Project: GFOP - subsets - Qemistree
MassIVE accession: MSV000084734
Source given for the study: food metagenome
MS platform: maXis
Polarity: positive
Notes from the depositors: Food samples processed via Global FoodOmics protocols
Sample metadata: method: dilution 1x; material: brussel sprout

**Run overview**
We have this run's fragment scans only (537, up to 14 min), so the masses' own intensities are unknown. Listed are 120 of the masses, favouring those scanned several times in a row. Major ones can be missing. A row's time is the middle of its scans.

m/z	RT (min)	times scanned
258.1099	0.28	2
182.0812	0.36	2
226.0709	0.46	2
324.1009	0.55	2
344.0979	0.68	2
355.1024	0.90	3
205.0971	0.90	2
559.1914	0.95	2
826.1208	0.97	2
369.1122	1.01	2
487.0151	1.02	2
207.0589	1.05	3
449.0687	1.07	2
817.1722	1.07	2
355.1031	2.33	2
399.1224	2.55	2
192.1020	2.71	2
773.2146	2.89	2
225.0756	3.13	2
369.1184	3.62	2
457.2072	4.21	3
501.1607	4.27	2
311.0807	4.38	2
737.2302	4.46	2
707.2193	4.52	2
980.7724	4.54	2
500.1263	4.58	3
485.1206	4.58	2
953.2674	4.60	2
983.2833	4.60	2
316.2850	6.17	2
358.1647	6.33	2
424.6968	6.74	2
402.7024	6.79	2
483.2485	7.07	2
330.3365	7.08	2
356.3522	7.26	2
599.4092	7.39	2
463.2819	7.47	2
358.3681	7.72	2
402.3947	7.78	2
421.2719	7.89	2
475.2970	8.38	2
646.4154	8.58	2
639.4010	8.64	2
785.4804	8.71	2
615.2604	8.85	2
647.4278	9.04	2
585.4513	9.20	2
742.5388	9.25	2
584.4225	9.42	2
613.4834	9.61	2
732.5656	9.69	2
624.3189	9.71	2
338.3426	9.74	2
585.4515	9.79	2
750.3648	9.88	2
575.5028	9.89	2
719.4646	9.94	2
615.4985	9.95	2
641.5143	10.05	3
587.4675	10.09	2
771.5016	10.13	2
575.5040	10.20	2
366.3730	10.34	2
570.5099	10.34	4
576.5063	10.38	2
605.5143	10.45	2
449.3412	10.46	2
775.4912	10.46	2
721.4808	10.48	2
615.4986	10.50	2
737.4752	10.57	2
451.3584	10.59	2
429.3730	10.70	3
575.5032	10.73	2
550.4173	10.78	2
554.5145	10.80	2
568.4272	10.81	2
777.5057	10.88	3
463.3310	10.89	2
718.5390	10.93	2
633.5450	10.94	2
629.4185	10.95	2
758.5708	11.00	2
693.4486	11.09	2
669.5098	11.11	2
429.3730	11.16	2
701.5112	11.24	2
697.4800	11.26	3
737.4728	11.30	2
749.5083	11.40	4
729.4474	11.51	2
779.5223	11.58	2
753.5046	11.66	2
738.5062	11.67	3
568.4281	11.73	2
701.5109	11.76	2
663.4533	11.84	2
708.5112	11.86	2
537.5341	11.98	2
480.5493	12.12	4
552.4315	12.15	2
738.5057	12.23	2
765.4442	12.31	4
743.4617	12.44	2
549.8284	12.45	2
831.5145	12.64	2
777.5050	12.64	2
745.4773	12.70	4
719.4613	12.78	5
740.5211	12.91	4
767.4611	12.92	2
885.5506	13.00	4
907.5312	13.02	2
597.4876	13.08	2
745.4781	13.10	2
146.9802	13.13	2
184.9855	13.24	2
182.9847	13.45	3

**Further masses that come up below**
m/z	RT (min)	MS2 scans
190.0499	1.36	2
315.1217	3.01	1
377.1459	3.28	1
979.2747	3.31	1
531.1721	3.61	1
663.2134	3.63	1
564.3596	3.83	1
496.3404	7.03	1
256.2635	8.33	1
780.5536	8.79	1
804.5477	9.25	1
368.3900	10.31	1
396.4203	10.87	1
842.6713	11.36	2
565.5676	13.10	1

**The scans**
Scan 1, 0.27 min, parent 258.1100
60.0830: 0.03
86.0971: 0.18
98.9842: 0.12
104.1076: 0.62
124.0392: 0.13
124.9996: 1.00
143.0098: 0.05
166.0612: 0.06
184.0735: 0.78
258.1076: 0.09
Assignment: Losses: C3H6O2 (methyl acetate or propionic acid) to 184.0735. Diagnostic: 184.0735 phosphocholine head group, 104.1076 choline. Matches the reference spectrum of Glycero-3-phosphocholine. Formula C8H20NO6P, ion [M+H]+, structure C[N+](C)(C)CCOP(=O)([O-])OCC(O)CO. Belongs to Lipids and lipid-like molecules / Glycerophospholipids.

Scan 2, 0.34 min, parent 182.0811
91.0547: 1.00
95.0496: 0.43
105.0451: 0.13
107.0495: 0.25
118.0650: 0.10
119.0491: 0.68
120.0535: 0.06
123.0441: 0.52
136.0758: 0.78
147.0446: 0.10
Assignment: The precursor loses CH2O2 (formic acid (or H2O + CO)) to 136.0758, C2H5NO2 (glycine) to 107.0495. Characteristic ions: 136.0758 tyrosine immonium, 107.0495 hydroxybenzyl, 91.0547 benzyl/tropylium. C9H11NO3, seen as [M+H]+. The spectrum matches Tyrosine, NC(Cc1ccc(O)cc1)C(=O)O (MSI level 2). (Organic acids and derivatives > Carboxylic acids and derivatives)

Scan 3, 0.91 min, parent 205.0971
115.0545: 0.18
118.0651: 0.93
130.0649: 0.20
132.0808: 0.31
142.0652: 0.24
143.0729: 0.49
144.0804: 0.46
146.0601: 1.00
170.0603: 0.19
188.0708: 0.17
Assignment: Losses: C2H5NO2 (glycine) to 130.0649. Diagnostic: 130.0649 indolylmethyl (quinolinium). Neutral formula C11H12N2O2 ([M+H]+); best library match Tryptophan, SMILES NC(Cc1c[nH]c2ccccc12)C(=O)O. Belongs to Organoheterocyclic compounds / Indoles and derivatives.

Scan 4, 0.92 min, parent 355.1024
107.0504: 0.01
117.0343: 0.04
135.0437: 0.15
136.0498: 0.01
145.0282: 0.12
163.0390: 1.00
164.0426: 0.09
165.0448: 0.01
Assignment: C16H18O9, seen as [M+H]+. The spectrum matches Chlorogenic Acid, O=C(C=Cc1ccc(O)c(O)c1)OC1CC(O)(C(=O)O)CC(O)C1O (MSI level 2). Alternative with the same formula: Cryptochlorogenic acid (O=C(C=Cc1ccc(O)c(O)c1)OC1C(O)CC(O)(C(=O)O)CC1O). Class: Organic oxygen compounds / Organooxygen compounds.

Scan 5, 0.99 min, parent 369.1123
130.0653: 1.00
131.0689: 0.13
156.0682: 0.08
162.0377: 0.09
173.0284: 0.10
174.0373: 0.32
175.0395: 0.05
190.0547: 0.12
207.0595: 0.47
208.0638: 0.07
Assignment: Losses from the precursor: C6H10O5 to 207.0595. Assigned ions: 207.0595 C10H11N2OS+, 174.0373 C10H8NS+, 162.0377 C9H8NS+, 130.0653 C9H8N+. [M+H]+ of C16H20N2O6S, probably 3-Indolylmethyldesulfoglucosinolate, OCC1OC(SC(Cc2c[nH]c3ccccc23)=NO)C(O)C(O)C1O.
Possible structures for C16H20N2O6S [M+H]+ (probability): 3-Indolylmethyldesulfoglucosinolate, OCC1OC(SC(Cc2c[nH]c3ccccc23)=NO)C(O)C(O)C1O, p=76%; other, p=24%

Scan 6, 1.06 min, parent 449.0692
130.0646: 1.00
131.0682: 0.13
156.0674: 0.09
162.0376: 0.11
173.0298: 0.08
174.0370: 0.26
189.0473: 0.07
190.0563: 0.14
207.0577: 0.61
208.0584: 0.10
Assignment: Diagnostic: 130.0646 indolylmethyl (quinolinium). [M+H]+, C16H20N2O9S2, O=S(=O)(O)ON=C(Cc1c[nH]c2ccccc12)SC1OC(CO)C(O)C(O)C1O, Indolylmethyl glucosinolate [level 2] A positional isomer or stereoisomer could give the same spectrum. Belongs to Organic oxygen compounds > Organooxygen compounds.

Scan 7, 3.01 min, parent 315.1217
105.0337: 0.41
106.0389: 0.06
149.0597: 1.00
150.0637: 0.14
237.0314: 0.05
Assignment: Likely Diethylene glycol dibenzoate, O=C(OCCOCCOC(=O)c1ccccc1)c1ccccc1 or a close isomer (C18H18O5, [M+H]+).
Possible structures for C18H18O5 [M+H]+ (probability): Diethylene glycol dibenzoate, O=C(OCCOCCOC(=O)c1ccccc1)c1ccccc1, p=42%; other, p=58%

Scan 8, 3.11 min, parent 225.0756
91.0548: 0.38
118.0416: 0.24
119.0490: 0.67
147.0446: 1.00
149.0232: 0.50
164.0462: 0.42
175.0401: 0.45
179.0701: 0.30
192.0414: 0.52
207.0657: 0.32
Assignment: Marker ions: 147.0446 coumaroyl acylium. Level 3: C11H12O5 | [M+H]+ | Sinapic acid or isomer | COc1cc(C=CC(=O)O)cc(OC)c1O. Belongs to Phenylpropanoids and polyketides / Cinnamic acids and derivatives.

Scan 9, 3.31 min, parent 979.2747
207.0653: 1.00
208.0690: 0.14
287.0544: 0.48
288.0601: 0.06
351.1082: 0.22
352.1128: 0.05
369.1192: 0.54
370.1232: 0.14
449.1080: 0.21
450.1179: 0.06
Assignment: Assigned ions: 369.1192 C17H21O9+, 287.0544 C15H11O6+, 207.0653 C11H11O4+. [M+H]+ of C44H50O25; a weak lead is COc1cc(C=CC(=O)OC2C(OC3C(Oc4c(-c5ccc(O)cc5)oc5cc(OC6OC(CO)C(O)C(O)C6O)cc(O)c5c4=O)OC(CO)C(O)C3O)OC(CO)C(O)C2O)cc(OC)c1O or something close to it. Class: Flavonoids.
Possible structures for C44H50O25 [M+H]+ (probability): COc1cc(C=CC(=O)OC2C(OC3C(Oc4c(-c5ccc(O)cc5)oc5cc(OC6OC(CO)C(O)C(O)C6O)cc(O)c5c4=O)OC(CO)C(O)C3O)OC(CO)C(O)C2O)cc(OC)c1O, p=11%; COc1cc(C=CC(=O)OC2C(Oc3c(-c4ccc(O)cc4)oc4cc(OC5OC(CO)C(O)C(O)C5OC5OC(CO)C(O)C(O)C5O)cc(O)c4c3=O)OC(CO)C(O)C2O)cc(OC)c1O, p=10%; COc1cc(C=CC(=O)OCC2OC(OC3C(Oc4c(-c5ccc(O)cc5)oc5cc(OC6OC(CO)C(O)C(O)C6O)cc(O)c5c4=O)OC(CO)C(O)C3O)C(O)C(O)C2O)cc(OC)c1O, p=4%; other, p=75%

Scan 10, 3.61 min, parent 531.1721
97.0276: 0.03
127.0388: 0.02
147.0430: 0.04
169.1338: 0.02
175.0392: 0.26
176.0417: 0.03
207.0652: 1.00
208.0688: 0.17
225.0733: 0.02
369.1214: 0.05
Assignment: Assigned product ions: 207.0652 C11H11O4+, 175.0392 C10H7O3+, 127.0388 C6H7O3+, 97.0276 C5H5O2+. Sibiricose A6, C23H32O15, [M+H-H2O]+, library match (level 2). SMILES COc1cc(C=CC(=O)OC2C(O)C(CO)OC2(CO)OC2OC(CO)C(O)C(O)C2O)cc(OC)c1O Regioisomers cannot be ruled out by MS2. Compound class: Phenylpropanoids and polyketides / Cinnamic acids and derivatives.

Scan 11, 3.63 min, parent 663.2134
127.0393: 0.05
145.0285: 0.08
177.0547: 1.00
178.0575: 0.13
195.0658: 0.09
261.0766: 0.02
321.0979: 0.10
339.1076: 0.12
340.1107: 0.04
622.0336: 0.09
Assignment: Losses from the precursor: C12H20O10 to 339.1076. Assigned ions: 339.1076 C16H19O8+, 321.0979 C16H17O7+, 195.0658 C10H11O4+, 177.0547 C10H9O3+. [M+H-H2O]+ of C28H40O19; a weak lead is COc1cc(C=CC(=O)OCC2OC(OC3(CO)OC(CO)C(O)C3O)C(O)C(O)C2OC2OC(CO)C(O)C(O)C2O)ccc1O or something close to it.

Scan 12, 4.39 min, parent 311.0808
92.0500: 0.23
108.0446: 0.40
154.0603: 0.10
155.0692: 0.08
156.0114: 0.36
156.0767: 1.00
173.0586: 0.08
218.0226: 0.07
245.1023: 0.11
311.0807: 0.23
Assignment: Assigned ions: 245.1023 C12H13N4O2+, 156.0767 C6H10N3O2+, 156.0114 C6H6NO2S+, 154.0603 C6H8N3O2+, 108.0446 C6H6NO+, 92.0500 C6H6N+. C12H14N4O4S, seen as [M+H]+. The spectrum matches Sulfadimethoxine, COc1cc(NS(=O)(=O)c2ccc(N)cc2)nc(OC)n1 (MSI level 2). Alternative with the same formula: Sulfadoxine (COc1ncnc(NS(=O)(=O)c2ccc(N)cc2)c1OC). Compound class: Benzene and substituted derivatives.

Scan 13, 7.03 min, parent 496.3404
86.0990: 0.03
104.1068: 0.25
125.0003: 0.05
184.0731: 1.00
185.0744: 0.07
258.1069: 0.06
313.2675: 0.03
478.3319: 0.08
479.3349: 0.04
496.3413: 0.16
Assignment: Fragment formulas: 478.3319 C24H49NO6P+, 184.0731 C5H15NO4P+, 125.0003 C2H6O4P+, 104.1068 C5H14NO+. LPC 16:0, C24H50NO7P, [M+H]+; lysophosphatidylcholine by its class-specific fragments. Branching and the place of the chain on the backbone are not determined.

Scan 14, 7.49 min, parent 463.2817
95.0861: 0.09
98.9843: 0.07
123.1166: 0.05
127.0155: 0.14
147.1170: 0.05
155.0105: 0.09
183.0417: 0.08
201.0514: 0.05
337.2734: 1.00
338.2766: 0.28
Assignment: Peaks explained: 337.2734 C21H37O3+, 183.0417 C5H12O5P+, 155.0105 C3H8O5P+, 127.0155 C2H8O4P+, 98.9843 H4O4P+, 95.0861 C7H11+. [M+H]+ of C23H43O7P; a weak lead is CCCCCC=CCC=CCCCCCCCC(=O)OCC(O)COP(=O)(O)OCC or something close to it. Class: Glycerophospholipids.
Possible structures for C23H43O7P [M+H]+ (probability): CCCCCC=CCC=CCCCCCCCC(=O)OCC(O)COP(=O)(O)OCC, p=41%; CCCCCC=CCC=CCCCCCCCC(=O)OC(CO)COP(=O)(O)OCC (in silico), p=5%; other, p=54%

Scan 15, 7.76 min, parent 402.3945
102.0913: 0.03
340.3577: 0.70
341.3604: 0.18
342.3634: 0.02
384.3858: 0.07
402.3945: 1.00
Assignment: Fragment formulas: 384.3858 C24H50NO2+, 340.3577 C22H46NO+. [M+H]+ of C24H51NO3; a weak lead is 2-[2-(2-hydroxyethoxy)ethyl-octadecylamino]ethanol, CCCCCCCCCCCCCCCCCCN(CCO)CCOCCO or something close to it. Class: Organonitrogen compounds.

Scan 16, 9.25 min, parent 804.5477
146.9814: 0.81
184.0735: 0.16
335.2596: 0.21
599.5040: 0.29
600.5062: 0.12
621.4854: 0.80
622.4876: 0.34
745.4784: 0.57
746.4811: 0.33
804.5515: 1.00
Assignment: Tentatively the lipid PC 36:4 (C44H80NO8P, [M+Na]+).

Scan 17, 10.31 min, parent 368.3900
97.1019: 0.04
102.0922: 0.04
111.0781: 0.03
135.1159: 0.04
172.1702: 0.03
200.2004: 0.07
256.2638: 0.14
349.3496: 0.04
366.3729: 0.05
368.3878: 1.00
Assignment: [M+H]+ of C24H49NO; a weak lead is N-octylhexadecanamide, CCCCCCCCCCCCCCCC(=O)NCCCCCCCC or something close to it.
Possible structures for C24H49NO [M+H]+ (probability): N-octylhexadecanamide, CCCCCCCCCCCCCCCC(=O)NCCCCCCCC, p=34%; 14-methyl-N-octylpentadecanamide, CCCCCCCCNC(=O)CCCCCCCCCCCCC(C)C, p=17%; N-dodecyldodecanamide, CCCCCCCCCCCCNC(=O)CCCCCCCCCCC, p=9%; other, p=40%

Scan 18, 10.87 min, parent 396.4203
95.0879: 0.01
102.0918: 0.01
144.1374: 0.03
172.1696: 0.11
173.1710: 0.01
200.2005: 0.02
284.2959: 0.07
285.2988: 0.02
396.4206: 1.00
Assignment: Fragment formulas: 284.2959 C18H38NO+, 172.1696 C10H22NO+. [M+H]+ of C26H53NO; a weak lead is N-octyloctadecanamide, CCCCCCCCCCCCCCCCCC(=O)NCCCCCCCC or something close to it. Class: Fatty Acyls.
Possible structures for C26H53NO [M+H]+ (probability): N-octyloctadecanamide, CCCCCCCCCCCCCCCCCC(=O)NCCCCCCCC, p=13%; N-hexadecyldecanamide, CCCCCCCCCCCCCCCCNC(=O)CCCCCCCCC, p=12%; 16-methyl-N-octylheptadecanamide, CCCCCCCCNC(=O)CCCCCCCCCCCCCCC(C)C, p=7%; N,N-dioctyldecanamide, CCCCCCCCCC(=O)N(CCCCCCCC)CCCCCCCC, p=4%; other, p=64%

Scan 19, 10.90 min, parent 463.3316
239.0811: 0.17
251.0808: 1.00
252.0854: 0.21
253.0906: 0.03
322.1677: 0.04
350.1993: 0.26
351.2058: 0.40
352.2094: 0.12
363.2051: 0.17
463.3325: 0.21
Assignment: Assigned product ions: 351.2058 C22H27N2O2+, 251.0808 C15H11N2O2+. [M+H]+ of C30H42N2O2; a weak lead is 1,4-bis(octylamino)anthracene-9,10-dione, CCCCCCCCNc1ccc(NCCCCCCCC)c2c1C(=O)c1ccccc1C2=O or something close to it. Class: Anthracenes.
Possible structures for C30H42N2O2 [M+H]+ (probability): 1,4-bis(octylamino)anthracene-9,10-dione, CCCCCCCCNc1ccc(NCCCCCCCC)c2c1C(=O)c1ccccc1C2=O, p=26%; 1,4-bis(2-ethylhexylamino)anthracene-9,10-dione, CCCCC(CC)CNc1ccc(NCC(CC)CCCC)c2c1C(=O)c1ccccc1C2=O, p=26%; other, p=48%

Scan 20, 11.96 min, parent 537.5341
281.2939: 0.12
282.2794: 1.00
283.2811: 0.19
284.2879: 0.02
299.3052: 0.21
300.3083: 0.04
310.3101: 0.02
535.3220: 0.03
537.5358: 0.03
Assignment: Peaks explained: 299.3052 C18H39N2O+, 282.2794 C18H36NO+, 281.2939 C18H37N2+. [M+H]+ of C34H68N2O2; a weak lead is N-[2-(hexadecanoylamino)ethyl]hexadecanamide, CCCCCCCCCCCCCCCC(=O)NCCNC(=O)CCCCCCCCCCCCCCC or something close to it. Class: Fatty Acyls.

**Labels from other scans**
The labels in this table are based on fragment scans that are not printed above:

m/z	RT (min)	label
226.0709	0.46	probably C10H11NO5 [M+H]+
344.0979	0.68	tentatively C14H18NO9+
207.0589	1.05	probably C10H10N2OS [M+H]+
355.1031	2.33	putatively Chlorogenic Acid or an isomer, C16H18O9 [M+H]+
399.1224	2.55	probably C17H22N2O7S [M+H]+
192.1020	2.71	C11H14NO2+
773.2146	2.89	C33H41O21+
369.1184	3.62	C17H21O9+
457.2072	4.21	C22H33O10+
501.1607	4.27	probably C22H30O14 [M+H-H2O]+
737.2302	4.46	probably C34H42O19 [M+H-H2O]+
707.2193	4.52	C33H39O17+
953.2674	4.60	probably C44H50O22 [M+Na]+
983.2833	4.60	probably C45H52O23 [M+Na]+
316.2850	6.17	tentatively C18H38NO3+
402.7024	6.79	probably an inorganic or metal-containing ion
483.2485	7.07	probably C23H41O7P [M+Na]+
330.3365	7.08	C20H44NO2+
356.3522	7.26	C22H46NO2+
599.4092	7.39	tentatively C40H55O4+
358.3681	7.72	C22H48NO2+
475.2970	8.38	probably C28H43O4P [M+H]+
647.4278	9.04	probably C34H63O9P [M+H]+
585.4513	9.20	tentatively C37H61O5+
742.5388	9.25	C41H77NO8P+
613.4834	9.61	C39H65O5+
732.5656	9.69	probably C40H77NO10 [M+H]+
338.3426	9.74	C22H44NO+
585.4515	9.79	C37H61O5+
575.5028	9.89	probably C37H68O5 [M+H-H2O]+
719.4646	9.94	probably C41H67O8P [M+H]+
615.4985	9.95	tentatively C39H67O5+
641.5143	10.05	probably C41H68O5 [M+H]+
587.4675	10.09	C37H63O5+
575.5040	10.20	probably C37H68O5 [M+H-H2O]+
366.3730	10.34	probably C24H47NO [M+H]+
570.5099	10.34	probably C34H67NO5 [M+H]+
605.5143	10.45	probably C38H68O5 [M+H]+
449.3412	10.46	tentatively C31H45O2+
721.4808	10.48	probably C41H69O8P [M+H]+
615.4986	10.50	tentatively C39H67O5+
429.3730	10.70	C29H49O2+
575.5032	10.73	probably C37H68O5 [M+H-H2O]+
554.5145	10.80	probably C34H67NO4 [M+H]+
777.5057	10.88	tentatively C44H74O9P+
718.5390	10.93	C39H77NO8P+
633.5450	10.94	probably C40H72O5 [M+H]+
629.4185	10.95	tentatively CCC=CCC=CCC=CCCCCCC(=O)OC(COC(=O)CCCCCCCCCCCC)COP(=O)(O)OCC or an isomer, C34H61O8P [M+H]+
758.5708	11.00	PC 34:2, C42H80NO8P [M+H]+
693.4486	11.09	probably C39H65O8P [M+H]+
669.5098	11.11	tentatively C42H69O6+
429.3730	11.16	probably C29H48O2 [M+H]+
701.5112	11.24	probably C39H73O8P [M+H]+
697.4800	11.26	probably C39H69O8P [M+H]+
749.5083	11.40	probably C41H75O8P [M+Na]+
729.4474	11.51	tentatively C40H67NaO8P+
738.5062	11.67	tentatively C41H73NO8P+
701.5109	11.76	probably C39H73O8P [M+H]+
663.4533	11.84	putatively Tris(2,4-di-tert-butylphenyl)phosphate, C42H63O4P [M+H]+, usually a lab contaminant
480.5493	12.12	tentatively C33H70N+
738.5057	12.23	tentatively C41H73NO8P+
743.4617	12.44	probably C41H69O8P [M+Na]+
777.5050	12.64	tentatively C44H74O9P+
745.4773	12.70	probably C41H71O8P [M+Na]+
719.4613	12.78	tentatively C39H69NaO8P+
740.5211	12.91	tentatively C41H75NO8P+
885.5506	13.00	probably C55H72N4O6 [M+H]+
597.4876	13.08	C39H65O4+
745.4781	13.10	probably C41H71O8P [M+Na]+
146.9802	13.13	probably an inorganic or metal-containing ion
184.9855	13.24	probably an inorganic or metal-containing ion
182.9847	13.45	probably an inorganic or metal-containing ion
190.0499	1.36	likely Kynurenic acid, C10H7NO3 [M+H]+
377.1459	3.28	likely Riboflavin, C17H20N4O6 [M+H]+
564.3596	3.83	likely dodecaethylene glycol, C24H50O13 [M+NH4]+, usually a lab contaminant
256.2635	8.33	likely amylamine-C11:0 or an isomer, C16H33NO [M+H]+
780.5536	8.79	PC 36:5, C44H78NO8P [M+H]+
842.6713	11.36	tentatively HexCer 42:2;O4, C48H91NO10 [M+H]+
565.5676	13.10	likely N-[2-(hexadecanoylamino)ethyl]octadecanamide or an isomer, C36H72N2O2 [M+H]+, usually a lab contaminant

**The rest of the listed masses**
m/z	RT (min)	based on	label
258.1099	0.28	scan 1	putatively Glycero-3-phosphocholine, C8H20NO6P [M+H]+
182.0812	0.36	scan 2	putatively Tyrosine, C9H11NO3 [M+H]+
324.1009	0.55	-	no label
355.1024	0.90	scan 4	putatively Chlorogenic Acid or an isomer, C16H18O9 [M+H]+
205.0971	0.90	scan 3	putatively Tryptophan, C11H12N2O2 [M+H]+
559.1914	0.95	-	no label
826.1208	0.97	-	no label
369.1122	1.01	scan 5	likely 3-Indolylmethyldesulfoglucosinolate, C16H20N2O6S [M+H]+
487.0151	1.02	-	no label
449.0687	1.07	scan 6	putatively Indolylmethyl glucosinolate, C16H20N2O9S2 [M+H]+
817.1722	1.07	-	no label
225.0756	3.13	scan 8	tentatively Sinapic acid or an isomer, C11H12O5 [M+H]+
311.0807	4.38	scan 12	putatively Sulfadimethoxine or an isomer, C12H14N4O4S [M+H]+, often an added standard
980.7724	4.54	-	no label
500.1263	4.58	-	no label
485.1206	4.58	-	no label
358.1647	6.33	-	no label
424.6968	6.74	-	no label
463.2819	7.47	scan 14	tentatively CCCCCC=CCC=CCCCCCCCC(=O)OCC(O)COP(=O)(O)OCC or an isomer, C23H43O7P [M+H]+
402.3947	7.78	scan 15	tentatively 2-[2-(2-hydroxyethoxy)ethyl-octadecylamino]ethanol or an isomer, C24H51NO3 [M+H]+, usually a lab contaminant
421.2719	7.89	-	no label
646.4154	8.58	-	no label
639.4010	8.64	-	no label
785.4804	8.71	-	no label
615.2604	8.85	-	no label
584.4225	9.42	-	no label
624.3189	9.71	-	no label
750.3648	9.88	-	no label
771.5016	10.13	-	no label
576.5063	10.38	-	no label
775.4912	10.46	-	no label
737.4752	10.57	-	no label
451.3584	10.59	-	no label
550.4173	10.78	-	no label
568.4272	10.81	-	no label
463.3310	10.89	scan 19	tentatively 1,4-bis(octylamino)anthracene-9,10-dione or an isomer, C30H42N2O2 [M+H]+, usually a lab contaminant
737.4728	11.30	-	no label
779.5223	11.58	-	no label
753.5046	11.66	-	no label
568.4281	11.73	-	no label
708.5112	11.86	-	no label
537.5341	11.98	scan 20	tentatively N-[2-(hexadecanoylamino)ethyl]hexadecanamide or an isomer, C34H68N2O2 [M+H]+, usually a lab contaminant
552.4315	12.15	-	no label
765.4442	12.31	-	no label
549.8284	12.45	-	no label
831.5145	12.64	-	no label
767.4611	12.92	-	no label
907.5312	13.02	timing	probably [M+Na]+ of the molecule that gives 885.5506 (C55H72N4O6)
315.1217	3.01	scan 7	likely Diethylene glycol dibenzoate or an isomer, C18H18O5 [M+H]+, usually a lab contaminant
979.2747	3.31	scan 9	tentatively COc1cc(C=CC(=O)OC2C(OC3C(Oc4c(-c5ccc(O)cc5)oc5cc(OC6OC(CO)C(O)C(O)C6O)cc(O)c5c4=O)OC(CO)C(O)C3O)OC(CO)C(O)C2O)cc(OC)c1O or an isomer, C44H50O25 [M+H]+
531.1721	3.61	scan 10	putatively Sibiricose A6 or an isomer, C23H32O15 [M+H-H2O]+
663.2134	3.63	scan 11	tentatively COc1cc(C=CC(=O)OCC2OC(OC3(CO)OC(CO)C(O)C3O)C(O)C(O)C2OC2OC(CO)C(O)C(O)C2O)ccc1O or an isomer, C28H40O19 [M+H-H2O]+
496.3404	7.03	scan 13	LPC 16:0, C24H50NO7P [M+H]+
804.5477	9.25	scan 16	tentatively PC 36:4, C44H80NO8P [M+Na]+
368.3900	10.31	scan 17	tentatively N-octylhexadecanamide or an isomer, C24H49NO [M+H]+, usually a lab contaminant
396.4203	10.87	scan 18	tentatively N-octyloctadecanamide or an isomer, C26H53NO [M+H]+, usually a lab contaminant

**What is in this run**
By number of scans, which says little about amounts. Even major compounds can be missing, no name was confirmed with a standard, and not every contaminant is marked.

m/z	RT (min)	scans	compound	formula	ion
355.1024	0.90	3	putatively Chlorogenic Acid or an isomer	C16H18O9	[M+H]+
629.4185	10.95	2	tentatively CCC=CCC=CCC=CCCCCCC(=O)OC(COC(=O)CCCCCCCCCCCC)COP(=O)(O)OCC or an isomer	C34H61O8P	[M+H]+
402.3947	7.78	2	tentatively 2-[2-(2-hydroxyethoxy)ethyl-octadecylamino]ethanol or an isomer, usually a lab contaminant	C24H51NO3	[M+H]+
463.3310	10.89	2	tentatively 1,4-bis(octylamino)anthracene-9,10-dione or an isomer, usually a lab contaminant	C30H42N2O2	[M+H]+
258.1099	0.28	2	putatively Glycero-3-phosphocholine	C8H20NO6P	[M+H]+
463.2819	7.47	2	tentatively CCCCCC=CCC=CCCCCCCCC(=O)OCC(O)COP(=O)(O)OCC or an isomer	C23H43O7P	[M+H]+
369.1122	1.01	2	likely 3-Indolylmethyldesulfoglucosinolate	C16H20N2O6S	[M+H]+
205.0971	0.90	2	putatively Tryptophan	C11H12N2O2	[M+H]+
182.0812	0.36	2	putatively Tyrosine	C9H11NO3	[M+H]+
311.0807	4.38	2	putatively Sulfadimethoxine or an isomer, often an added standard	C12H14N4O4S	[M+H]+
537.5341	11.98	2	tentatively N-[2-(hexadecanoylamino)ethyl]hexadecanamide or an isomer, usually a lab contaminant	C34H68N2O2	[M+H]+
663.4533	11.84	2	putatively Tris(2,4-di-tert-butylphenyl)phosphate, usually a lab contaminant	C42H63O4P	[M+H]+
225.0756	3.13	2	tentatively Sinapic acid or an isomer	C11H12O5	[M+H]+
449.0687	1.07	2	putatively Indolylmethyl glucosinolate	C16H20N2O9S2	[M+H]+
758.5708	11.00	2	PC 34:2	C42H80NO8P	[M+H]+
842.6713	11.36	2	tentatively HexCer 42:2;O4	C48H91NO10	[M+H]+
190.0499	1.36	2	likely Kynurenic acid	C10H7NO3	[M+H]+
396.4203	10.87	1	tentatively N-octyloctadecanamide or an isomer, usually a lab contaminant	C26H53NO	[M+H]+
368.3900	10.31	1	tentatively N-octylhexadecanamide or an isomer, usually a lab contaminant	C24H49NO	[M+H]+
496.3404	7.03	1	LPC 16:0	C24H50NO7P	[M+H]+
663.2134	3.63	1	tentatively COc1cc(C=CC(=O)OCC2OC(OC3(CO)OC(CO)C(O)C3O)C(O)C(O)C2OC2OC(CO)C(O)C(O)C2O)ccc1O or an isomer	C28H40O19	[M+H-H2O]+
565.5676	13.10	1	likely N-[2-(hexadecanoylamino)ethyl]octadecanamide or an isomer, usually a lab contaminant	C36H72N2O2	[M+H]+
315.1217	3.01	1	likely Diethylene glycol dibenzoate or an isomer, usually a lab contaminant	C18H18O5	[M+H]+
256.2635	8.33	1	likely amylamine-C11:0 or an isomer	C16H33NO	[M+H]+
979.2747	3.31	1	tentatively COc1cc(C=CC(=O)OC2C(OC3C(Oc4c(-c5ccc(O)cc5)oc5cc(OC6OC(CO)C(O)C(O)C6O)cc(O)c5c4=O)OC(CO)C(O)C3O)OC(CO)C(O)C2O)cc(OC)c1O or an isomer	C44H50O25	[M+H]+
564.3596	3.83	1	likely dodecaethylene glycol, usually a lab contaminant	C24H50O13	[M+NH4]+
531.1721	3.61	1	putatively Sibiricose A6 or an isomer	C23H32O15	[M+H-H2O]+
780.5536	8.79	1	PC 36:5	C44H78NO8P	[M+H]+
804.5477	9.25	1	tentatively PC 36:4	C44H80NO8P	[M+Na]+
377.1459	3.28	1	likely Riboflavin	C17H20N4O6	[M+H]+